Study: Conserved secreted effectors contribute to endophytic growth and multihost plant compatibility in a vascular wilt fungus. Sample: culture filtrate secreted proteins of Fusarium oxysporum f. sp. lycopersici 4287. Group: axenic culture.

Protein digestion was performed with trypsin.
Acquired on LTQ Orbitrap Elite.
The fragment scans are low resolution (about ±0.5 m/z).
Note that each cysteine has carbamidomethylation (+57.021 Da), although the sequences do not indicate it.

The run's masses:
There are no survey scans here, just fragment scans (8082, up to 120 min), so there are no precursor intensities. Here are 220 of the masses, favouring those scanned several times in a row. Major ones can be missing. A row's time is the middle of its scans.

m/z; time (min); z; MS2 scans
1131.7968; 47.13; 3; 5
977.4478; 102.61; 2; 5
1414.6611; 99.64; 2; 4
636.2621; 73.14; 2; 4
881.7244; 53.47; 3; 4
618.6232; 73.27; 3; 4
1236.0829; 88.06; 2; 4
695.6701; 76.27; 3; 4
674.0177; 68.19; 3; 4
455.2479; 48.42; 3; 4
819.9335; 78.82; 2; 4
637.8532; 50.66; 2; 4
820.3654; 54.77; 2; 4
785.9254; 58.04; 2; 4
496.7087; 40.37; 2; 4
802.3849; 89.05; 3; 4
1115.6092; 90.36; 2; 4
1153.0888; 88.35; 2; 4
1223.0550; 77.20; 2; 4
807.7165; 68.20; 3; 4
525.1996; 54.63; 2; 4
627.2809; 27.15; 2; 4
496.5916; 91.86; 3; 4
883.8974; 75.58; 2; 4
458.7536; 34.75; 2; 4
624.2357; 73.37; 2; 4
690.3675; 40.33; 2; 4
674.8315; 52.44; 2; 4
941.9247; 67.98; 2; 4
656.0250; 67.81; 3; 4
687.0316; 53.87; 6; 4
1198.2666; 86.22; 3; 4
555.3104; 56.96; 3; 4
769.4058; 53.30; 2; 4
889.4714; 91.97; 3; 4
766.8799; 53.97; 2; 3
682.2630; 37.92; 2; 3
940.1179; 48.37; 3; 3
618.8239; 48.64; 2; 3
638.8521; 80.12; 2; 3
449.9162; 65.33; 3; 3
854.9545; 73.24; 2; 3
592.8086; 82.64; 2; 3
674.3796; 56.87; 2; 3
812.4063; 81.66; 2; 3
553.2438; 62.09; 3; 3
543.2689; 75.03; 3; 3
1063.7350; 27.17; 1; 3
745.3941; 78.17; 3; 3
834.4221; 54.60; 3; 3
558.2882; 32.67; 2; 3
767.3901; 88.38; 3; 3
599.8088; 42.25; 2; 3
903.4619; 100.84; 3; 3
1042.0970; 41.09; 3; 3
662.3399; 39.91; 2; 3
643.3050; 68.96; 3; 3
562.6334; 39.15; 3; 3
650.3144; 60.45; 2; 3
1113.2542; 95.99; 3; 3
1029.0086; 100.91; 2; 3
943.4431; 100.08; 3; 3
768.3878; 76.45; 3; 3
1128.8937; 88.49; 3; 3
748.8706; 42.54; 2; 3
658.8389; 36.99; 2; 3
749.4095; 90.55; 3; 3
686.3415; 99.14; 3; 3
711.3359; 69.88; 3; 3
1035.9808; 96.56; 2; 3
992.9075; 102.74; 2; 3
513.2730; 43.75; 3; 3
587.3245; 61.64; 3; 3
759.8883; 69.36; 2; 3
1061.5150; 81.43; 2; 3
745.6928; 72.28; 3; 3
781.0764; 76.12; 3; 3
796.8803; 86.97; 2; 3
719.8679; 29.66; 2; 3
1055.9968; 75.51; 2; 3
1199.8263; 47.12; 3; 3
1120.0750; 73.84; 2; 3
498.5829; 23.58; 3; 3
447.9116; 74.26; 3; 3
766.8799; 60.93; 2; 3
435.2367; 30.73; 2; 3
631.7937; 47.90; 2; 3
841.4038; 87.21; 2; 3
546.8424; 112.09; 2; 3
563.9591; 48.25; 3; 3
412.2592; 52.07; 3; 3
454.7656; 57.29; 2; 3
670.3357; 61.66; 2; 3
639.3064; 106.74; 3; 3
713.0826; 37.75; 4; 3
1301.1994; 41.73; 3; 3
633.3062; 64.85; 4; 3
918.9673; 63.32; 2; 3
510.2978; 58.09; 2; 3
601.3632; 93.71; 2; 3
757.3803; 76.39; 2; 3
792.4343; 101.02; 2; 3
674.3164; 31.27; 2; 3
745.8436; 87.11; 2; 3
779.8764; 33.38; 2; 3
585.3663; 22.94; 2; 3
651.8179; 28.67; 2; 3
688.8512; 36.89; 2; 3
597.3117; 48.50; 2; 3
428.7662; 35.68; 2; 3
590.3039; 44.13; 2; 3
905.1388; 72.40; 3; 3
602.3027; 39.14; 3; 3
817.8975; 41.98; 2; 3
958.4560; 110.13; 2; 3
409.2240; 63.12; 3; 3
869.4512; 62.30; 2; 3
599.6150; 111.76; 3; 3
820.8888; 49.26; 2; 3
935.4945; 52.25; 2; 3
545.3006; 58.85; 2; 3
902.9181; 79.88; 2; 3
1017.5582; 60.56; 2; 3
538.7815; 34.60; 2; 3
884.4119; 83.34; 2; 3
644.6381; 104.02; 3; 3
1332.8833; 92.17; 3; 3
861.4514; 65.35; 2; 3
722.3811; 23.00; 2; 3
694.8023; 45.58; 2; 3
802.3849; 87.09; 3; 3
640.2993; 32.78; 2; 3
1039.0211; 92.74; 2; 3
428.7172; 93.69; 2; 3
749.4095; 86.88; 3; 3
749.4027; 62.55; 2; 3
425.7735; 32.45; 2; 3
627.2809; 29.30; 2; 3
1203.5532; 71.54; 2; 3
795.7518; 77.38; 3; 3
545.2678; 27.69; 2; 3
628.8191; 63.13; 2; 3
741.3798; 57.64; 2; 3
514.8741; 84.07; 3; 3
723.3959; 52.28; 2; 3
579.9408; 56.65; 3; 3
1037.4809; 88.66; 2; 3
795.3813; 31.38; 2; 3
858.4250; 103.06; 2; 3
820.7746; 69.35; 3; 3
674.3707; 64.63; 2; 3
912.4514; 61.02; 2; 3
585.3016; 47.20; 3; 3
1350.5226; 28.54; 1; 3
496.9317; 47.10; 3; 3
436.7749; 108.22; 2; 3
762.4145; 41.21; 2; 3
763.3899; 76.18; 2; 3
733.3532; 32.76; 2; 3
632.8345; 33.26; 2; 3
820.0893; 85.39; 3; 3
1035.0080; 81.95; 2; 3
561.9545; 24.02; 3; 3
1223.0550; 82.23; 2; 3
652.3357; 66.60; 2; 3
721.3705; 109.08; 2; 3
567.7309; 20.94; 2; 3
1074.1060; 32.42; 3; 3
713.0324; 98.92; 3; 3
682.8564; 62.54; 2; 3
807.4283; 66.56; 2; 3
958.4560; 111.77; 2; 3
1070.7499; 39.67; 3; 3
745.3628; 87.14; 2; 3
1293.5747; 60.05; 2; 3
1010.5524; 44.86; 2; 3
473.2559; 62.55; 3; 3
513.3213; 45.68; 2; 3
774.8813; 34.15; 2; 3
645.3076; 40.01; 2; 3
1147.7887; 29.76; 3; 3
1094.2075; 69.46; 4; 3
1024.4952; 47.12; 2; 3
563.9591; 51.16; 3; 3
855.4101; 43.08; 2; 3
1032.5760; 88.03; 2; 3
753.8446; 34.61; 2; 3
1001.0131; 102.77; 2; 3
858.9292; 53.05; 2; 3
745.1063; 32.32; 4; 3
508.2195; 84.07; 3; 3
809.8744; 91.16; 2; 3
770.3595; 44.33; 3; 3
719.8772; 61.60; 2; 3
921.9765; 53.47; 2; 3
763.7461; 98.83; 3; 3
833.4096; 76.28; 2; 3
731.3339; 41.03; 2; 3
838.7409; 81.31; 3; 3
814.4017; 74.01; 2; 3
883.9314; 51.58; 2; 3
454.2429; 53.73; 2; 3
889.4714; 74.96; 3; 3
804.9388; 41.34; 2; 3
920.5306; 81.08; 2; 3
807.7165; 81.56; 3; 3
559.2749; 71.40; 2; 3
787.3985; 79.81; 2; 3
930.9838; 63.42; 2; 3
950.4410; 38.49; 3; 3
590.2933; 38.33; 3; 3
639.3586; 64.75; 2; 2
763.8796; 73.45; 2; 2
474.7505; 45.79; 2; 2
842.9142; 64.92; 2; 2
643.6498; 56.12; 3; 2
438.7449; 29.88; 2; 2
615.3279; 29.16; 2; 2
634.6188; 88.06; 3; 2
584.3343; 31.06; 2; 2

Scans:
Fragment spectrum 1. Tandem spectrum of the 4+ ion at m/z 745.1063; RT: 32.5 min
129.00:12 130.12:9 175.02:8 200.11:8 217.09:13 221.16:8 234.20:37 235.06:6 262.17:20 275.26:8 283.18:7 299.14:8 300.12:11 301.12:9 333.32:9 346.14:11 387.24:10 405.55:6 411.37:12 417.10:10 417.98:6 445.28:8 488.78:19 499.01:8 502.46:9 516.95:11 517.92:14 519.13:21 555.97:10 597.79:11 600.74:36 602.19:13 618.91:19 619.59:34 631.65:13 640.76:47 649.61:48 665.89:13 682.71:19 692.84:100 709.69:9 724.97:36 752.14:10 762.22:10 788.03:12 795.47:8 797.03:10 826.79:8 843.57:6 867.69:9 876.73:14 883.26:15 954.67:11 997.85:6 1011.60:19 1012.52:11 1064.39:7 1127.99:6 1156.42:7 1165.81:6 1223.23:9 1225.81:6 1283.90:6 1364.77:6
Assignment: NFAGGSDSDGQGHGTHVAGTIGSTTYGVAKK
Probability correct: 0.99
Peaks accounted for: {"275.26": "y2", "445.28": "y4", "502.46": "y5", "867.69": "y8", "954.67": "y9", "1011.60": "y10", "1225.81": "y12", "795.47": "y16(2+)", "1064.39": "y22(2+)", "262.17": "b2", "333.32": "b3", "649.61": "b7", "618.91": "b20(3+)", "1156.42": "y24-18(2+)", "234.20": "a2"}

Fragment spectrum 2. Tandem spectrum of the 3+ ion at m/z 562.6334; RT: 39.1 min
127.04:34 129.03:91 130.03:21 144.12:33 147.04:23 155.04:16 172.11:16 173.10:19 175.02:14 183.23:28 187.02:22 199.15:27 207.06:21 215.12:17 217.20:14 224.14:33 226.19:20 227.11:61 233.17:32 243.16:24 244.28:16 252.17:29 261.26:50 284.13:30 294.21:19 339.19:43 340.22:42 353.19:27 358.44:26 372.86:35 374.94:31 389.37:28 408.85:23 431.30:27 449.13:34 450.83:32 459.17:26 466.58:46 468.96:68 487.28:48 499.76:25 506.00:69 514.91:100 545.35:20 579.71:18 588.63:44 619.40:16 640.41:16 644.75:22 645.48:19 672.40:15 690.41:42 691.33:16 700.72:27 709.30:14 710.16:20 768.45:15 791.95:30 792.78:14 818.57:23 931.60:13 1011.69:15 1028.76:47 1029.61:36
Assignment: NGPELFPLKADDKNK
Probability correct: 0.99
Peaks accounted for: {"147.04": "y1", "261.26": "y2", "389.37": "y3", "619.40": "y5", "690.41": "y6", "818.57": "y7", "931.60": "y8", "466.58": "y8(2+)", "1028.76": "y9", "514.91": "y9(2+)", "588.63": "y10(2+)", "172.11": "b2", "243.16": "y2-18", "672.40": "y6-18", "155.04": "b2-17", "252.17": "b3-17", "144.12": "a2", "506.00": "y13(3+) or y9-18(2+)", "640.41": "b6-18 or b12-18(2+)", "691.33": "y6+i", "1029.61": "y9+i"}

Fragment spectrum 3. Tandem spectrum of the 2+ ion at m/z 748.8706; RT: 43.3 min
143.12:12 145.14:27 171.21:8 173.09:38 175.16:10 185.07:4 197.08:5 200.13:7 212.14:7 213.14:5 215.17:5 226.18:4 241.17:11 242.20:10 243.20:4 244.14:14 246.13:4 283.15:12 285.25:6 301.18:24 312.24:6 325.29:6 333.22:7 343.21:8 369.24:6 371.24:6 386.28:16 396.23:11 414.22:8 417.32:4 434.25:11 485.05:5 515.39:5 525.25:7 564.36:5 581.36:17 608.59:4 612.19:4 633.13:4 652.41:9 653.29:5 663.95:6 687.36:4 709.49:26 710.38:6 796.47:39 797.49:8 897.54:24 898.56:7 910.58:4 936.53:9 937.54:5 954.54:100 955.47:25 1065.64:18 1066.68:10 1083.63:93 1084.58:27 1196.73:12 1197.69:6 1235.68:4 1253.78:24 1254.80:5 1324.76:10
Assignment: TAAGLEGTSGAFTSAR
Probability correct: 0.99
Peaks accounted for: {"175.16": "y1", "246.13": "y2", "333.22": "y3", "434.25": "y4", "581.36": "y5", "652.41": "y6", "709.49": "y7", "796.47": "y8", "897.54": "y9", "954.54": "y10", "1083.63": "y11", "1196.73": "y12", "1253.78": "y13", "1324.76": "y14", "173.09": "b2", "244.14": "b3", "301.18": "b4", "414.22": "b5", "417.32": "y4-17", "564.36": "y5-17", "936.53": "y10-18", "1065.64": "y11-18", "1235.68": "y13-18", "226.18": "b3-18", "283.15": "b4-18", "396.23": "b5-18", "525.25": "b6-18", "145.14": "a2", "386.28": "a5", "515.39": "a6", "710.38": "y7+i", "797.49": "y8+i", "955.47": "y10+i", "1066.68": "y11-18+i", "1084.58": "y11+i", "1197.69": "y12+i", "1254.80": "y13+i"}

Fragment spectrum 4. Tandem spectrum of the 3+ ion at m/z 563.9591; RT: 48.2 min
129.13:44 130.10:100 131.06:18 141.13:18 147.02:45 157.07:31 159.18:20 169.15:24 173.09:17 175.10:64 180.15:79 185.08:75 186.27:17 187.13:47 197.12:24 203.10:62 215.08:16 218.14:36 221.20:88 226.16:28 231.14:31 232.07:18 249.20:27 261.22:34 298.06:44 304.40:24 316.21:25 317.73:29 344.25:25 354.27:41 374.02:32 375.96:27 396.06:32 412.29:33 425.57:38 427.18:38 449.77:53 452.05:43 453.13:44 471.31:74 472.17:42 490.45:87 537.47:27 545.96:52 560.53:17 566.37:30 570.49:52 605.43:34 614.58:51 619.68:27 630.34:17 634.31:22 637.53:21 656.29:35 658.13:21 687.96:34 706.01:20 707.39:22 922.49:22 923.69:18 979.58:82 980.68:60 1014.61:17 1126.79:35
Assignment: TTLM(+15.99)TFGGGTHVGPVAK
Probability correct: 0.99
Peaks accounted for: {"147.02": "y1", "218.14": "y2", "159.18": "y3(2+)", "471.31": "y5", "570.49": "y6", "707.39": "y7", "354.27": "y7(2+)", "922.49": "y10", "979.58": "y11", "490.45": "y11(2+)", "614.58": "y13(2+)", "687.96": "y14(2+)", "203.10": "b2", "316.21": "b3", "129.13": "y1-18", "185.08": "b2-18", "175.10": "a2", "980.68": "y11+i"}

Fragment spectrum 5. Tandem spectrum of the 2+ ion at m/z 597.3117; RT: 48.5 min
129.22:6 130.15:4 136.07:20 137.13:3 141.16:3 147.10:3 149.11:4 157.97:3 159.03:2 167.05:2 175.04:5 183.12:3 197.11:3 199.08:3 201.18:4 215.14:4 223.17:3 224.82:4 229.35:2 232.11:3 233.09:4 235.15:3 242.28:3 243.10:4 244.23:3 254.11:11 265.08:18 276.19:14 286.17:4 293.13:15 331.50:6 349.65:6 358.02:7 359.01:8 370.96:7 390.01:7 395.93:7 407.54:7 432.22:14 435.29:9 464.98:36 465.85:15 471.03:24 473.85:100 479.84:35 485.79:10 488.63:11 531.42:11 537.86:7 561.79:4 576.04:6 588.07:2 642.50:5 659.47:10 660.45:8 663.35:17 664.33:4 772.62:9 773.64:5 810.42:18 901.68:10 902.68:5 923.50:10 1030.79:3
Assignment: YEELQVTVGR
Probability correct: 0.99
Peaks accounted for: {"175.04": "y1", "232.11": "y2", "432.22": "y4", "531.42": "y5", "659.47": "y6", "772.62": "y7", "901.68": "y8", "293.13": "b2", "663.35": "b5", "215.14": "y2-17", "642.50": "y6-17", "276.19": "b2-17", "265.08": "a2", "664.33": "b5+i", "773.64": "y7+i", "902.68": "y8+i"}

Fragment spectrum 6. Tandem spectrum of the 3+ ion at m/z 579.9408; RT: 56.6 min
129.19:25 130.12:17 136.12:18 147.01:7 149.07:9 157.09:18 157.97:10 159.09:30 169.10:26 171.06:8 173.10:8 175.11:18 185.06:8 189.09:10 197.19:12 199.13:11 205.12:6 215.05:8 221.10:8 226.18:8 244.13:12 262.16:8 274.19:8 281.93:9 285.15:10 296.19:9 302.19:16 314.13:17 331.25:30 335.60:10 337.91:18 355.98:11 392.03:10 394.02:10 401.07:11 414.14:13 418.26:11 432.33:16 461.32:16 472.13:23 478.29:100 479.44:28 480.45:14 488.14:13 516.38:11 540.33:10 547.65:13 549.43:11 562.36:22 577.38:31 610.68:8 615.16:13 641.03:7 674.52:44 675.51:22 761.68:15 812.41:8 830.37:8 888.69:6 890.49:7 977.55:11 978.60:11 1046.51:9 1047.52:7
Assignment: ESDWDKSESPVFGVR
Probability correct: 0.99
Peaks accounted for: {"175.11": "y1", "274.19": "y2", "331.25": "y3", "478.29": "y4", "577.38": "y5", "674.52": "y6", "337.91": "y6(2+)", "890.49": "y8", "977.55": "y9", "610.68": "y11(2+)", "761.68": "y13(2+)", "461.32": "y4-17", "199.13": "b2-18", "830.37": "b7-18", "189.09": "a2", "314.13": "b3-18 or y3-17", "159.09": "immonium W", "479.44": "y4+i", "675.51": "y6+i"}

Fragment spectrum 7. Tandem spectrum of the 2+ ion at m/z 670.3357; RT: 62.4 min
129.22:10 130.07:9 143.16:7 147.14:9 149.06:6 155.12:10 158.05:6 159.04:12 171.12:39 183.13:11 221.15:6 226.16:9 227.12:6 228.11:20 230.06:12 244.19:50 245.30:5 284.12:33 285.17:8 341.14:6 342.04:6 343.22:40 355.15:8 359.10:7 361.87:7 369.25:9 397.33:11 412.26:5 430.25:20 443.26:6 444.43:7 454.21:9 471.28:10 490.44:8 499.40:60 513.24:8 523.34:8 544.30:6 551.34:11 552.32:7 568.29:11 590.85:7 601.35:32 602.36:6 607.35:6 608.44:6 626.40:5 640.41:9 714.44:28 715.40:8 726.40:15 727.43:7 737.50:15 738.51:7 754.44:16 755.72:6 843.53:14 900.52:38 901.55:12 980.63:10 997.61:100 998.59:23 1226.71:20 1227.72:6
Assignment: IGGDPGELGNWPK
Probability correct: 0.99
Peaks accounted for: {"147.14": "y1", "244.19": "y2", "430.25": "y3", "544.30": "y4", "601.35": "y5", "714.44": "y6", "843.53": "y7", "900.52": "y8", "997.61": "y9", "499.40": "y9(2+)", "1226.71": "y12", "171.12": "b2", "228.11": "b3", "343.22": "b4", "626.40": "b7", "129.22": "y1-18", "226.16": "y2-18", "490.44": "y9-18(2+)", "608.44": "b7-18", "143.16": "a2", "159.04": "immonium W", "602.36": "y5+i", "715.40": "y6+i", "901.55": "y8+i", "998.59": "y9+i", "1227.72": "y12+i"}

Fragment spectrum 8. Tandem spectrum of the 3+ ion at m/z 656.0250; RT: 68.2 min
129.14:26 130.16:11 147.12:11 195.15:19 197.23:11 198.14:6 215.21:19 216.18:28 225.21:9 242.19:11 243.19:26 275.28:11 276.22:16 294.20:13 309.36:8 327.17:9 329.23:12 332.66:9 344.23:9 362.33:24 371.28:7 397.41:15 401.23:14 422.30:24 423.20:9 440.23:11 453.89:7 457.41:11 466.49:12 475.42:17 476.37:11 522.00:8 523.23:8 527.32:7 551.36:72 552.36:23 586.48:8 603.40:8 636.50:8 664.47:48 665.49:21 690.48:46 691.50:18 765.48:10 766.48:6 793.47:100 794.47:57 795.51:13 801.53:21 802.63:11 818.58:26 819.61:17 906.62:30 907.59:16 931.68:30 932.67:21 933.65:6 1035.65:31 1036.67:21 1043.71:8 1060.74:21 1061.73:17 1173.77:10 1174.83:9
Assignment: HGVQELEIELQSQLSKK
Probability correct: 0.99
Peaks accounted for: {"147.12": "y1", "275.28": "y2", "362.33": "y3", "475.42": "y4", "603.40": "y5", "690.48": "y6", "818.58": "y7", "931.68": "y8", "466.49": "y8(2+)", "1060.74": "y9", "1173.77": "y10", "195.15": "b2", "294.20": "b3", "422.30": "b4", "551.36": "b5", "664.47": "b6", "793.47": "b7", "397.41": "b7(2+)", "906.62": "b8", "453.89": "b8(2+)", "1035.65": "b9", "586.48": "y5-17", "801.53": "y7-17", "1043.71": "y9-17", "522.00": "y9-18(2+)", "765.48": "a7", "276.22": "b3-18 or b5(2+)", "457.41": "y4-18 or y8-18(2+)", "423.20": "b4+i", "552.36": "b5+i", "665.49": "b6+i", "691.50": "y6+i", "794.47": "b7+i", "802.63": "y7-17+i", "819.61": "y7+i", "907.59": "b8+i", "932.67": "y8+i", "1036.67": "b9+i", "1061.73": "y9+i", "1174.83": "y10+i"}

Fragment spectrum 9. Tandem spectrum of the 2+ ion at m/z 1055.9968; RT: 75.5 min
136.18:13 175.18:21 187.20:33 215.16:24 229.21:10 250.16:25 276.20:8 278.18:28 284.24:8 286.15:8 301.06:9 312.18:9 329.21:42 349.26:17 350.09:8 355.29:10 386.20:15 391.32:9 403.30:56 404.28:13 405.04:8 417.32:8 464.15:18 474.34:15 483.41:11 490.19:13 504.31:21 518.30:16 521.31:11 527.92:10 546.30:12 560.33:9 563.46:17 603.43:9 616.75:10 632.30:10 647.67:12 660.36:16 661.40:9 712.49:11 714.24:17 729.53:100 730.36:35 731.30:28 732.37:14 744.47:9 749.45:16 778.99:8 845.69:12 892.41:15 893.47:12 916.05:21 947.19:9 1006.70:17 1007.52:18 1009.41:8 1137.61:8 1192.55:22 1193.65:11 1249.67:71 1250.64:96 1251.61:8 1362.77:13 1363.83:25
Assignment: TLNYADALGGENYPQTPMR
Probability correct: 0.99
Peaks accounted for: {"175.18": "y1", "403.30": "y3", "504.31": "y4", "632.30": "y5", "729.53": "y6", "892.41": "y7", "1006.70": "y8", "1192.55": "y10", "1249.67": "y11", "1362.77": "y12", "215.16": "b2", "329.21": "b3", "563.46": "b5", "749.45": "b7", "312.18": "b3-17", "474.34": "b4-18", "546.30": "b5-17", "660.36": "b6-18", "187.20": "a2", "136.18": "immonium Y", "404.28": "y3+i", "730.36": "y6+i", "1193.65": "y10+i"}

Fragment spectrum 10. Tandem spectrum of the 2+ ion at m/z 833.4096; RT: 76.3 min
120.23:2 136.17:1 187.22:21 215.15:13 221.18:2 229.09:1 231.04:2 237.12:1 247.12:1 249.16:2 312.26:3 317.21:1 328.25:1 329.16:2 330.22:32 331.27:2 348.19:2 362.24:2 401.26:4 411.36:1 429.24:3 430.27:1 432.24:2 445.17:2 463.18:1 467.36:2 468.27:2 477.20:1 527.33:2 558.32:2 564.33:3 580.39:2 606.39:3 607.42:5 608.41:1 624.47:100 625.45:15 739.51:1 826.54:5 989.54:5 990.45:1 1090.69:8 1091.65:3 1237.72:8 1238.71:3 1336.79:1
Assignment: TLDVFTYSDPPTGPR
Probability correct: 0.99
Peaks accounted for: {"527.33": "y5", "624.47": "y6", "826.54": "y8", "989.54": "y9", "1090.69": "y10", "1237.72": "y11", "215.15": "b2", "330.22": "b3", "429.24": "b4", "606.39": "y6-18", "607.42": "y6-17", "187.22": "a2", "401.26": "a4", "608.41": "y6-17+i", "625.45": "y6+i", "990.45": "y9+i", "1091.65": "y10+i", "1238.71": "y11+i"}

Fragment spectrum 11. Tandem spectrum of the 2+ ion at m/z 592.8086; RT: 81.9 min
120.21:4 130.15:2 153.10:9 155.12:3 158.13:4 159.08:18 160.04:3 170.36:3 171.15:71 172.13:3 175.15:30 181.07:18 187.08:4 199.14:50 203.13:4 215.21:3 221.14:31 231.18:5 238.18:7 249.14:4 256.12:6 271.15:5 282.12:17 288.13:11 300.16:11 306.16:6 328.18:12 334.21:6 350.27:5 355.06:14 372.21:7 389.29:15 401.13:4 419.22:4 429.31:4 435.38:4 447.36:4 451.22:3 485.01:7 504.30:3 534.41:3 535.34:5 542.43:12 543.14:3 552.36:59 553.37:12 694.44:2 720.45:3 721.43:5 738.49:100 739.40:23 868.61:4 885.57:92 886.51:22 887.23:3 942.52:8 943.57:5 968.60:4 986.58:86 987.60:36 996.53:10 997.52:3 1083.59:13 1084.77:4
Assignment: TPTFWYTLR
Probability correct: 0.99
Peaks accounted for: {"175.15": "y1", "288.13": "y2", "389.29": "y3", "552.36": "y4", "738.49": "y5", "885.57": "y6", "986.58": "y7", "1083.59": "y8", "542.43": "y8(2+)", "199.14": "b2", "300.16": "b3", "447.36": "b4", "158.13": "y1-17", "271.15": "y2-17", "372.21": "y3-17", "534.41": "y4-18", "535.34": "y4-17", "720.45": "y5-18", "721.43": "y5-17", "968.60": "y7-18", "181.07": "b2-18", "282.12": "b3-18", "429.31": "b4-18", "171.15": "a2", "419.22": "a4", "120.21": "immonium F", "159.08": "immonium W", "553.37": "y4+i", "739.40": "y5+i", "886.51": "y6+i", "987.60": "y7+i", "1084.77": "y8+i"}

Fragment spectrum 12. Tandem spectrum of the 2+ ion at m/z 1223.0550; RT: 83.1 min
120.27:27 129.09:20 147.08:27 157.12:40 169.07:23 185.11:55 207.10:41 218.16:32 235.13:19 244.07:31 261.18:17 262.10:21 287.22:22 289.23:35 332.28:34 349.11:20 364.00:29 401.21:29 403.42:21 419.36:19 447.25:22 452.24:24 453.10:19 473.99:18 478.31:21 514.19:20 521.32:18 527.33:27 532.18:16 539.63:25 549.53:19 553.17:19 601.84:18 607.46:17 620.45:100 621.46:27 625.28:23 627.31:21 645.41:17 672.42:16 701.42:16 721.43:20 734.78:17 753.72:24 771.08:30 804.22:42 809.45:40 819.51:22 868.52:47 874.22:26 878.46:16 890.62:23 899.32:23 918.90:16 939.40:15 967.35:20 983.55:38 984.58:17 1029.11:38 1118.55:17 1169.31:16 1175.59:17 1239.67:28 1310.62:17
Assignment: AIFSFNEPDNAGQADM(+15.99)TPAYAAK
Probability correct: 0.99
Peaks accounted for: {"147.08": "y1", "218.16": "y2", "289.23": "y3", "452.24": "y4", "620.45": "y6", "721.43": "y7", "868.52": "y8", "983.55": "y9", "1239.67": "y12", "1310.62": "y13", "185.11": "b2", "332.28": "b3", "419.36": "b4", "809.45": "b7", "129.09": "y1-18", "401.21": "b4-18", "1118.55": "b10-17", "157.12": "a2", "878.46": "a8", "120.27": "immonium F", "621.46": "y6+i", "984.58": "y9+i"}

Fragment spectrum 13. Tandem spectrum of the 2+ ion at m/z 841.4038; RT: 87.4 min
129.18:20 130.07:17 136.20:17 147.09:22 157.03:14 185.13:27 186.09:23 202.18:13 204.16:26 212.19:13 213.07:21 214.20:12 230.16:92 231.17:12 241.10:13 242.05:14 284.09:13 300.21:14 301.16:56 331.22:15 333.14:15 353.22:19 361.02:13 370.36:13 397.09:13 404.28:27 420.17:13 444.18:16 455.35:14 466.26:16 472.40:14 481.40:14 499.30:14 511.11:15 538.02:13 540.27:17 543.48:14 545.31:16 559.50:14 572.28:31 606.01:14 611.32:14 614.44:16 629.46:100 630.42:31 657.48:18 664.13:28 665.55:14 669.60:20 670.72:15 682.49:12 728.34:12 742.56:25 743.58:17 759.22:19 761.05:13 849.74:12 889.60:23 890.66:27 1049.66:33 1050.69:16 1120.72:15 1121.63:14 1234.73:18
Assignment: DNAFNACFLGPSGALK
Probability correct: 0.99
Peaks accounted for: {"147.09": "y1", "331.22": "y3", "572.28": "y6", "629.46": "y7", "742.56": "y8", "889.60": "y9", "1049.66": "y10", "1120.72": "y11", "1234.73": "y12", "230.16": "b2", "301.16": "b3", "129.18": "y1-18", "370.36": "y4-18", "212.19": "b2-18", "213.07": "b2-17", "284.09": "b3-17", "545.31": "b5-17", "202.18": "a2", "420.17": "a4", "630.42": "y7+i", "1050.69": "y10+i"}

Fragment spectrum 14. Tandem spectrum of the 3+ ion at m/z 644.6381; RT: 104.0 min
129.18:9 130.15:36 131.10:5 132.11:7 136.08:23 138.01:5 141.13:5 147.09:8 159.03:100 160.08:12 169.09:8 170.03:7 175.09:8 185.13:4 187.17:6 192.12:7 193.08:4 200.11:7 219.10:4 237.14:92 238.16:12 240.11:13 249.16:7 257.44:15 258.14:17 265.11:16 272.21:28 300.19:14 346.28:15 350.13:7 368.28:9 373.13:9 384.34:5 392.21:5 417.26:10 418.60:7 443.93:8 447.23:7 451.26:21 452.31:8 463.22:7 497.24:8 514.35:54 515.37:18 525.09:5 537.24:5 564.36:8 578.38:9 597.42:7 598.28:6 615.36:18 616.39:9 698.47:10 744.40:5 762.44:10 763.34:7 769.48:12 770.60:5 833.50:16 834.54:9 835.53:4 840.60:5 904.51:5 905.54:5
Assignment: TYWIYDWAAM(+15.99)TPAAQK
Probability correct: 0.99
Peaks accounted for: {"147.09": "y1", "346.28": "y3", "417.26": "y4", "514.35": "y5", "615.36": "y6", "762.44": "y7", "833.50": "y8", "904.51": "y9", "265.11": "b2", "451.26": "b3", "564.36": "b4", "129.18": "y1-18", "130.15": "y1-17", "597.42": "y6-18", "744.40": "y7-18", "443.93": "y9-18(2+)", "237.14": "a2", "258.14": "y2-17 or y5(2+)", "136.08": "immonium Y", "159.03": "immonium W", "452.31": "b3+i", "515.37": "y5+i", "616.39": "y6+i"}

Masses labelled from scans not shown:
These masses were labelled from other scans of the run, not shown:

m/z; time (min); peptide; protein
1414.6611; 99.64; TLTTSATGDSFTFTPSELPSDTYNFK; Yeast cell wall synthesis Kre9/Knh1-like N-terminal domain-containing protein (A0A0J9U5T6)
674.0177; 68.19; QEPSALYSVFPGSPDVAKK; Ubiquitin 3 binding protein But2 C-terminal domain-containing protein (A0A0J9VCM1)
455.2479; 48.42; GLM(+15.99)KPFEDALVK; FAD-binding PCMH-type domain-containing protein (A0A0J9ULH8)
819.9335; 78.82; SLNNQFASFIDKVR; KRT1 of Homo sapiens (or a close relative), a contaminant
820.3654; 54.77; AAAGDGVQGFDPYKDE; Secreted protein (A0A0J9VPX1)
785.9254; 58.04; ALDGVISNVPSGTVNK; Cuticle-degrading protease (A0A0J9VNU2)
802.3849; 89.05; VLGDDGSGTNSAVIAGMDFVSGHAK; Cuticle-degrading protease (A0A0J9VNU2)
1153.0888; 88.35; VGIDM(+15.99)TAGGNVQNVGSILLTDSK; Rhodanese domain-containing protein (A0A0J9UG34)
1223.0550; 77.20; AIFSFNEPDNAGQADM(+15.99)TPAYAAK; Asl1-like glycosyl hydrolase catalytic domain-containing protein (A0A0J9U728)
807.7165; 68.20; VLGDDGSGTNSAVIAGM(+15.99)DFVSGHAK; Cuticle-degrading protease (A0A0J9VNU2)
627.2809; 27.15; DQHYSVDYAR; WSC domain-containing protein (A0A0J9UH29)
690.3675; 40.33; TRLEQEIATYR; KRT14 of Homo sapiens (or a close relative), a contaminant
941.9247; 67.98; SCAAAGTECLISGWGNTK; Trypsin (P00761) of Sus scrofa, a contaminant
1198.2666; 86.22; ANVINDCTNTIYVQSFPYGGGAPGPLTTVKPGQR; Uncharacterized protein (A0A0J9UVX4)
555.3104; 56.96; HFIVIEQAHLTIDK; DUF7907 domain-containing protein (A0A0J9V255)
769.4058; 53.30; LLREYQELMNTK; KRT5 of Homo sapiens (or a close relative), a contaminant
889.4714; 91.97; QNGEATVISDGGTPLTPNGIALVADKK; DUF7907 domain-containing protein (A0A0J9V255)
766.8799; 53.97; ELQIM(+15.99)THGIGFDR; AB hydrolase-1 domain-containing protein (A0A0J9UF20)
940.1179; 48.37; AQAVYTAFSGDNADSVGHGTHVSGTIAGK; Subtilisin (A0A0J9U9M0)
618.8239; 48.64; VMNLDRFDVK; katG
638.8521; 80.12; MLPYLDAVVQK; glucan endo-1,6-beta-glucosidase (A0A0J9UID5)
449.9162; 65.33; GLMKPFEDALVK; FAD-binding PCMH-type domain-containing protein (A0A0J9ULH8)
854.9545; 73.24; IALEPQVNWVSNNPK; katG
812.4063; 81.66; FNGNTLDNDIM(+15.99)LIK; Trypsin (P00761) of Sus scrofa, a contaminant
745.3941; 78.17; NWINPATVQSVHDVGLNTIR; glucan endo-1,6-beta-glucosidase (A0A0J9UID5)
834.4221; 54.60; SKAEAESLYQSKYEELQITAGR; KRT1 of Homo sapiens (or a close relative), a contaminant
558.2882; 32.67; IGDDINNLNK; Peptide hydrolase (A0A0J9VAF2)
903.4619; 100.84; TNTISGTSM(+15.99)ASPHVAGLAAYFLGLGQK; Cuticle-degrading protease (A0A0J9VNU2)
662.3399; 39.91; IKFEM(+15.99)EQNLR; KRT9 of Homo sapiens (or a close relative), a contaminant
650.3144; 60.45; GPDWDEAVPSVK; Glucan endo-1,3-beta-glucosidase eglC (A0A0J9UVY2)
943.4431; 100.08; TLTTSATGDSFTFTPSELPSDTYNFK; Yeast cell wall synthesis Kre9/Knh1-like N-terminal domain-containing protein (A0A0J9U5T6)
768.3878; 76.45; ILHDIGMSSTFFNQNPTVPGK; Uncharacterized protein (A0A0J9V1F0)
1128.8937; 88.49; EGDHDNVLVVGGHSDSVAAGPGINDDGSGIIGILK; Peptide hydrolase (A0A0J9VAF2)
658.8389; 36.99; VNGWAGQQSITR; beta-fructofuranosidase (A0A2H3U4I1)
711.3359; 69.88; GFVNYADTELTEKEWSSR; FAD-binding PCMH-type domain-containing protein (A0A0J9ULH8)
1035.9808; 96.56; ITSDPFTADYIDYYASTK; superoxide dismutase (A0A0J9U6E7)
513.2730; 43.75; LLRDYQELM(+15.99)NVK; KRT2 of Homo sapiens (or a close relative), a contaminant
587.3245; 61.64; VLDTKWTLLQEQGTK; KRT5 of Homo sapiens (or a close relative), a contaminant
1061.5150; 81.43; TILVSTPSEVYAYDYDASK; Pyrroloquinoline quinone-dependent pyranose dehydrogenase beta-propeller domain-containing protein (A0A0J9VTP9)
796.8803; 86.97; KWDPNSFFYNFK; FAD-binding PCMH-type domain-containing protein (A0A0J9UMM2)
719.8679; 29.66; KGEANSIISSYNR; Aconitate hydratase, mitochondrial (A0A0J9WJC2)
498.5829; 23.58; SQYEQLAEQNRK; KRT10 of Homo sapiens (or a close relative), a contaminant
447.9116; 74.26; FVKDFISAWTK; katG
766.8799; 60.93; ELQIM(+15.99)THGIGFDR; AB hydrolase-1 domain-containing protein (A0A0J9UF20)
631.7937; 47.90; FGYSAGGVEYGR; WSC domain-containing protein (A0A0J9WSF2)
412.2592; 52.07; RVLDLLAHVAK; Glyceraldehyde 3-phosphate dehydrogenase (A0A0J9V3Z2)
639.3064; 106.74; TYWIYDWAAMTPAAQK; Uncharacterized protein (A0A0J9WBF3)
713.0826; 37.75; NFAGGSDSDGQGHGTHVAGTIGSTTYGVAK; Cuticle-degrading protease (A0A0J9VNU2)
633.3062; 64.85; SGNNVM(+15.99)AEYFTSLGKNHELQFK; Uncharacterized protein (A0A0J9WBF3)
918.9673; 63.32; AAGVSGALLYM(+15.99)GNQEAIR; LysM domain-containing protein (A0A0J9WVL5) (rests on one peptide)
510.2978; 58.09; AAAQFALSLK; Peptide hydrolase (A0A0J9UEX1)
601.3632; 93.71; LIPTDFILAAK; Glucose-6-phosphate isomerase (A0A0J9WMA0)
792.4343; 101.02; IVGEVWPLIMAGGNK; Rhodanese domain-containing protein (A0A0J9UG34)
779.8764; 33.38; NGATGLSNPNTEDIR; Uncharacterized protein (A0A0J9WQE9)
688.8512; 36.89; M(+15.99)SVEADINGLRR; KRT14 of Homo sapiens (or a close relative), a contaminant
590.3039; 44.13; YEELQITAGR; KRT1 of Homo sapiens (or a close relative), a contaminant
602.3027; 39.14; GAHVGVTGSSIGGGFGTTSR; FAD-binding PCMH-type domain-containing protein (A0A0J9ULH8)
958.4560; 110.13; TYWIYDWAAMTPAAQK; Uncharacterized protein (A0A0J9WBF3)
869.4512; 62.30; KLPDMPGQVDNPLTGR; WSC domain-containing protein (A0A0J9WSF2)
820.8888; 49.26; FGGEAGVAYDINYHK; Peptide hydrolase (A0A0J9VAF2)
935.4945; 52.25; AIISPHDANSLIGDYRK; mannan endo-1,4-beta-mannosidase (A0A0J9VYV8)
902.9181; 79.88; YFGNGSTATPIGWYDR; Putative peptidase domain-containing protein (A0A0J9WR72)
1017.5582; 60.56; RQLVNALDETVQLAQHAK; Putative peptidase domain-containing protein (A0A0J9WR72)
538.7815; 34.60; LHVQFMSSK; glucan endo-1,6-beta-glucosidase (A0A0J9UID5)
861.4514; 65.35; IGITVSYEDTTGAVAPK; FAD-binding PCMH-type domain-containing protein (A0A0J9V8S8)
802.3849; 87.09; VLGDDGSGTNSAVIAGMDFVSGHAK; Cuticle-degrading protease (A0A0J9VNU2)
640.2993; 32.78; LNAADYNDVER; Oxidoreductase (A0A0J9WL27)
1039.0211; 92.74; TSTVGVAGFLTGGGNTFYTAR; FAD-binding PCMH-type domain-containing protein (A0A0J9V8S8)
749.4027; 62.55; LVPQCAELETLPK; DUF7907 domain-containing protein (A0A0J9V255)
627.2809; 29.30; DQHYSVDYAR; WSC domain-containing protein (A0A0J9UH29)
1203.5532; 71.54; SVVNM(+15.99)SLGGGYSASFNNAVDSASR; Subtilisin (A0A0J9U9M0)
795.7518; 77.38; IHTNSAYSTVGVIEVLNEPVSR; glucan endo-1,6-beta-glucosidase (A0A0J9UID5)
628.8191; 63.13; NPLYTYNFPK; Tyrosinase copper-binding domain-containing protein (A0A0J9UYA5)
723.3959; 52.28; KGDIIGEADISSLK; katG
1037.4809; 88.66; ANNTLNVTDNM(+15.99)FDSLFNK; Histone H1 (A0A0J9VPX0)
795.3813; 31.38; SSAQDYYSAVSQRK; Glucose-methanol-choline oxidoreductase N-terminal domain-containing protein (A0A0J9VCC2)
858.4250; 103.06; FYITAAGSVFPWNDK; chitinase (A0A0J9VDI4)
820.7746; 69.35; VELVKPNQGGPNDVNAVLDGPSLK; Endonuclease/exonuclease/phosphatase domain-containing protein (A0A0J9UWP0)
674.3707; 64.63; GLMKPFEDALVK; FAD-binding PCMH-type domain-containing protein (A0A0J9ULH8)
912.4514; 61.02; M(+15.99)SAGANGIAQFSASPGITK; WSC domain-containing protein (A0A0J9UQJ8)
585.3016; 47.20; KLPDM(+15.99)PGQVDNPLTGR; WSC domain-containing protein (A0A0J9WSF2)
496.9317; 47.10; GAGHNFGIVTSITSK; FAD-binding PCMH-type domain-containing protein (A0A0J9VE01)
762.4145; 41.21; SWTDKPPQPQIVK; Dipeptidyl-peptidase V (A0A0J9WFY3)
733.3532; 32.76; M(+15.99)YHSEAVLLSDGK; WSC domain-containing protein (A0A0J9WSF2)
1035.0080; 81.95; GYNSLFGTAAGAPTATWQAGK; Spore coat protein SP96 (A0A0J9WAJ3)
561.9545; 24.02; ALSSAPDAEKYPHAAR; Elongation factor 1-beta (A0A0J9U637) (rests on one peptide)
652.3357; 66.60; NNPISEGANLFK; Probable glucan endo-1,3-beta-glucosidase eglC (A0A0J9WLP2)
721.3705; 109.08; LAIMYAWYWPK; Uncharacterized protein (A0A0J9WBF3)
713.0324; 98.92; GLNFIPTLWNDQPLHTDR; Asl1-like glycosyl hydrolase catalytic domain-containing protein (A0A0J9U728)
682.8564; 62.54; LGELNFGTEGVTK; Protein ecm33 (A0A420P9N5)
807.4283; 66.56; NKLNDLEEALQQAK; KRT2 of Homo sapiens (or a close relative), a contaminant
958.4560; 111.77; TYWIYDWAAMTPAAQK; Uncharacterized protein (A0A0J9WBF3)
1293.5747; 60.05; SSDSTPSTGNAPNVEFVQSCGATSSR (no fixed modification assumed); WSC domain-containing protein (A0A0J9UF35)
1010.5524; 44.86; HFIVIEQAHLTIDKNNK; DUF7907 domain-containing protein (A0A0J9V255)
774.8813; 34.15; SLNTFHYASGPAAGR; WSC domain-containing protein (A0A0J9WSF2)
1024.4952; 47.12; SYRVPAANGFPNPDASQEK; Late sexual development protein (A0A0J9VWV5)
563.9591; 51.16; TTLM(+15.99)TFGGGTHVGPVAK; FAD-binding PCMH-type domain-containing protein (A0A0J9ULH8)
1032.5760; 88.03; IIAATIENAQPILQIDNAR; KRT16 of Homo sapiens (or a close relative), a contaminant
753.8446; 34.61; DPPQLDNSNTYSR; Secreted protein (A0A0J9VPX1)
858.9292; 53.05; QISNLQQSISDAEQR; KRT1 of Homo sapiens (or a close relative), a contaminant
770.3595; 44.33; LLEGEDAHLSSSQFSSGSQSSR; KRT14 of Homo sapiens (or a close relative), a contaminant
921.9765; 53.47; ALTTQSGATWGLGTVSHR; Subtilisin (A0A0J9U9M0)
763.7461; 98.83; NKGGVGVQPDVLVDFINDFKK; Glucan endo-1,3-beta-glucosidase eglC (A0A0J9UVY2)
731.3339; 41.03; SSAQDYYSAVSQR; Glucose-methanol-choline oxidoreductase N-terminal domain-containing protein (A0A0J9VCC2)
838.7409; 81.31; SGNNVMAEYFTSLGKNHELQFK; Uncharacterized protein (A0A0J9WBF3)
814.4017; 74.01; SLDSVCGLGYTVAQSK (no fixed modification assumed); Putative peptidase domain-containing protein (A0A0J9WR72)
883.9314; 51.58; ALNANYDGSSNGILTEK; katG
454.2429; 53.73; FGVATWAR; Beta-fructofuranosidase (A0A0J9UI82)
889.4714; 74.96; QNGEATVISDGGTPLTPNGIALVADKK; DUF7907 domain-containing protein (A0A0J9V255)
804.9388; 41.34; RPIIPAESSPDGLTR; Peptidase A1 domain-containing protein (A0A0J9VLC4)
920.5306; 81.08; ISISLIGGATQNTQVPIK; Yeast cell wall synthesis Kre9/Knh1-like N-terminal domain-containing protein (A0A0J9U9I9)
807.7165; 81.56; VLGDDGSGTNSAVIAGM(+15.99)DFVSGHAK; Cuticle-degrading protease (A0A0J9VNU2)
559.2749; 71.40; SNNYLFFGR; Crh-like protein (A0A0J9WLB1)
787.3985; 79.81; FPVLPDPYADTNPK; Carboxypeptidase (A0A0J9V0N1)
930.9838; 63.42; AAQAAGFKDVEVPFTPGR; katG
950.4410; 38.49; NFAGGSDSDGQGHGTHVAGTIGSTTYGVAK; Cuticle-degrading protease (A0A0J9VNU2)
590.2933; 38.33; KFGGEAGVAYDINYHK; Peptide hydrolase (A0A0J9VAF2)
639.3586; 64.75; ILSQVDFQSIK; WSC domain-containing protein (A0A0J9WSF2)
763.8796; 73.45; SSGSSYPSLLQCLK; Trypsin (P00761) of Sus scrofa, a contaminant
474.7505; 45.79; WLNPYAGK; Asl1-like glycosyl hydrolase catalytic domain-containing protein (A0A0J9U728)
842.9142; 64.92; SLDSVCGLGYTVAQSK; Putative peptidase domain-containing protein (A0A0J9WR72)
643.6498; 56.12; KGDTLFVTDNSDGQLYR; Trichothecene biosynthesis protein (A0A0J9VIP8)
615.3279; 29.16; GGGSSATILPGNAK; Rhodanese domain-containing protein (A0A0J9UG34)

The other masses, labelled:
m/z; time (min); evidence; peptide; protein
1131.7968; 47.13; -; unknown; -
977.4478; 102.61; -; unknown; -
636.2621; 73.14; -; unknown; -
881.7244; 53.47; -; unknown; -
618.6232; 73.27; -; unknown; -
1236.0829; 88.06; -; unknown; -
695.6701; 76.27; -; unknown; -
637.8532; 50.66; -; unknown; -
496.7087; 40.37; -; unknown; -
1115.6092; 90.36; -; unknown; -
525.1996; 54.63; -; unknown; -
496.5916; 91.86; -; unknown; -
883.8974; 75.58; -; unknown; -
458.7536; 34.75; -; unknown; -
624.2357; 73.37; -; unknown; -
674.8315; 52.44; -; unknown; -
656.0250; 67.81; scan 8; HGVQELEIELQSQLSKK; KRT9 of Homo sapiens (or a close relative), a contaminant
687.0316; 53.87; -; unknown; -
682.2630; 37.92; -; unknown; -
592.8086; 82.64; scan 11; TPTFWYTLR; Glucan endo-1,3-beta-glucosidase eglC (A0A0J9UVY2)
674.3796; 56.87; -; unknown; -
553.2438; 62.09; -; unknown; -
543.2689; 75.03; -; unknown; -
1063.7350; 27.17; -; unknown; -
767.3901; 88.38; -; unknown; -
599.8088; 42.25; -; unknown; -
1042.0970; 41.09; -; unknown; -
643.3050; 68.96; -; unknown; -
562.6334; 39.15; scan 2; NGPELFPLKADDKNK; Alcohol dehydrogenase (NADP+) (A0A0J9VK05)
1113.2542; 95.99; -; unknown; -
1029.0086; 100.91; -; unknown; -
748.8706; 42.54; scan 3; TAAGLEGTSGAFTSAR; Probable glucan endo-1,3-beta-glucosidase eglC (A0A0J9WLP2)
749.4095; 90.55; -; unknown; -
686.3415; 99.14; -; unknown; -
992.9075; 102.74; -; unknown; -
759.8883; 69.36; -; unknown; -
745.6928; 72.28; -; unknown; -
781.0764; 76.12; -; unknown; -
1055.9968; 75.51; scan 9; TLNYADALGGENYPQTPMR; Crh-like protein (A0A0J9VMF0)
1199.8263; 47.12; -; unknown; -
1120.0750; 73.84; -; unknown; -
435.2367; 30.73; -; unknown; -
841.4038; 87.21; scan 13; DNAFNACFLGPSGALK; Ricin B lectin domain-containing protein (A0A0J9UUW8)
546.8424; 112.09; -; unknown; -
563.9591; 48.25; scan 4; TTLM(+15.99)TFGGGTHVGPVAK; FAD-binding PCMH-type domain-containing protein (A0A0J9ULH8)
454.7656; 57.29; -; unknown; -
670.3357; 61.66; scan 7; IGGDPGELGNWPK; WSC domain-containing protein (A0A0J9WSF2)
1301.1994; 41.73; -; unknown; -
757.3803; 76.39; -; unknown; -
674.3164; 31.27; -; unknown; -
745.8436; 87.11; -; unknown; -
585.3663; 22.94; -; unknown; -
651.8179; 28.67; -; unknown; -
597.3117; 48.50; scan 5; YEELQVTVGR; KRT2 of Homo sapiens (or a close relative), a contaminant
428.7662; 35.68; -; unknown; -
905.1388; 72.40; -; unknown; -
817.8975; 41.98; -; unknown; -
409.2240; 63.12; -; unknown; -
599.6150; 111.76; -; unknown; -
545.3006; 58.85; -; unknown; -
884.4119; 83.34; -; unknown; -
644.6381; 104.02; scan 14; TYWIYDWAAM(+15.99)TPAAQK; Uncharacterized protein (A0A0J9WBF3)
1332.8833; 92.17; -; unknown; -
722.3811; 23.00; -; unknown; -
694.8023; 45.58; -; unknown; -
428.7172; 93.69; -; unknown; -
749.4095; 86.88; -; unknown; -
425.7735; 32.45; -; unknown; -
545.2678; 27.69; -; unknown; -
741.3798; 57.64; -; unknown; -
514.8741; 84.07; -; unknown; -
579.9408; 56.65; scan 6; ESDWDKSESPVFGVR; Minor extracellular protease vpr (A0A0J9WTI6)
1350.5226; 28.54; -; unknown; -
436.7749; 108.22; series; likely a PEG-type polymer or detergent, in a series 44.026 Da apart in neutral mass; -
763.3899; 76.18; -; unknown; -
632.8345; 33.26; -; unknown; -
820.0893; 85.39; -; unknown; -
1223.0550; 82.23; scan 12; AIFSFNEPDNAGQADM(+15.99)TPAYAAK; Asl1-like glycosyl hydrolase catalytic domain-containing protein (A0A0J9U728)
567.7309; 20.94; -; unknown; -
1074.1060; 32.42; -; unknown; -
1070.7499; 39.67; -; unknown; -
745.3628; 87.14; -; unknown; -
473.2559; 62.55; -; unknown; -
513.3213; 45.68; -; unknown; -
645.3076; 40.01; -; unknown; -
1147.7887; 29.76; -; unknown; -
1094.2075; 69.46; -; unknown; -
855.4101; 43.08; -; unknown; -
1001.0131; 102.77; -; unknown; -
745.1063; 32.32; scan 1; NFAGGSDSDGQGHGTHVAGTIGSTTYGVAKK; Cuticle-degrading protease (A0A0J9VNU2)
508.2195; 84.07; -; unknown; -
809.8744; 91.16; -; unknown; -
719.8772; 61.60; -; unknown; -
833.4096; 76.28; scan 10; TLDVFTYSDPPTGPR; Ubiquitin 3 binding protein But2 C-terminal domain-containing protein (A0A0J9WD08)
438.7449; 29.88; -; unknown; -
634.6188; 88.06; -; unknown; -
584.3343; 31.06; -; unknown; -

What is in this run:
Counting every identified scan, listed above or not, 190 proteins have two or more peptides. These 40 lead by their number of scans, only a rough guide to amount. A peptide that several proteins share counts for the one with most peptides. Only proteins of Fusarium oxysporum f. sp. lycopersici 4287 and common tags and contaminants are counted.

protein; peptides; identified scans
Trypsin (P00761, Sus scrofa), a common contaminant; 9; 289
Uncharacterized protein (FOXG_17014, A0A0J9WBF3); 17; 177
Keratin, type II cytoskeletal 1 (KRT1, P04264, Homo sapiens), a common contaminant; 45; 126
Catalase-peroxidase (katG, A0A8H5ENG7); 34; 81
Keratin, type I cytoskeletal 10 (KRT10, P13645, Homo sapiens), a common contaminant; 34; 79
Cuticle-degrading protease (FOXG_12263, A0A0J9VNU2); 17; 74
Putative peptidase domain-containing protein (FOXG_11712, A0A0J9WR72); 10; 67
FAD-binding PCMH-type domain-containing protein (FOXG_03535, A0A0J9ULH8); 19; 66
glucan endo-1,6-beta-glucosidase (FOXG_02921, A0A0J9UID5); 17; 62
Keratin, type II cytoskeletal 2 epidermal (KRT2, P35908, Homo sapiens), a common contaminant; 34; 57
Keratin, type I cytoskeletal 9 (KRT9, P35527, Homo sapiens), a common contaminant; 24; 52
Peptide hydrolase (FOXG_09102, A0A0J9VAF2); 19; 52
Keratin, type I cytoskeletal 14 (KRT14, P02533, Homo sapiens), a common contaminant; 24; 45
Rhodanese domain-containing protein (FOXG_17741, A0A0J9UG34); 16; 38
WSC domain-containing protein (FOXG_13095, A0A0J9WSF2); 14; 38
DUF7907 domain-containing protein (FOXG_07845, A0A0J9V255); 9; 35
FAD-binding PCMH-type domain-containing protein (FOXG_04049, A0A0J9UMM2); 17; 33
Late sexual development protein (FOXG_13854, A0A0J9VWV5); 12; 33
AB hydrolase-1 domain-containing protein (FOXG_02468, A0A0J9UF20); 9; 33
Keratin, type II cytoskeletal 5 (KRT5, P13647, Homo sapiens), a common contaminant; 22; 32
Uncharacterized protein (FOXG_07675, A0A0J9V1F0); 14; 32
Peptide hydrolase (FOXG_02417, A0A0J9UEX1); 16; 30
Amidase domain-containing protein (FOXG_11632, A0A0J9WR52); 19; 29
glucan endo-1,3-beta-D-glucosidase (FOXG_03014, A0A0J9UHW4); 16; 29
FAD-binding PCMH-type domain-containing protein (FOXG_09791, A0A0J9VE01); 16; 28
Glucan endo-1,3-beta-glucosidase eglC (FOXG_06041, A0A0J9UVY2); 14; 27
Keratin, type I cytoskeletal 16 (KRT16, P08779, Homo sapiens), a common contaminant; 11; 27
Crh-like protein (FOXG_05950, A0A0J9WLB1); 13; 26
Keratin, type II cytoskeletal 6A (KRT6A, P02538, Homo sapiens), a common contaminant; 13; 24
Beta-fructofuranosidase (FOXG_03211, A0A0J9UI82); 13; 24
Minor extracellular protease vpr (FOXG_14564, A0A0J9WTI6); 12; 24
Secreted protein (FOXG_12378, A0A0J9VPX1); 11; 24
Alcohol dehydrogenase (NADP+) (FOXG_11406, A0A0J9VK05); 18; 23
glucan 1,3-beta-glucosidase (FOXG_10041, A0A0J9WPR1); 14; 23
Uncharacterized protein (FOXG_05607, A0A0J9UVX4); 10; 23
chitinase (FOXG_10748, A0A0J9VHJ3); 13; 22
6-phosphogluconolactonase (FOXG_10324, A0A0J9VG67); 13; 22
Protein ecm33 (BFJ68_g7711, A0A420P9N5); 8; 22
TNT domain-containing protein (FOXG_09689, A0A0J9WPH2); 9; 21
Yeast cell wall synthesis Kre9/Knh1-like N-terminal domain-containing protein (FOXG_00636, A0A0J9U9I9); 6; 21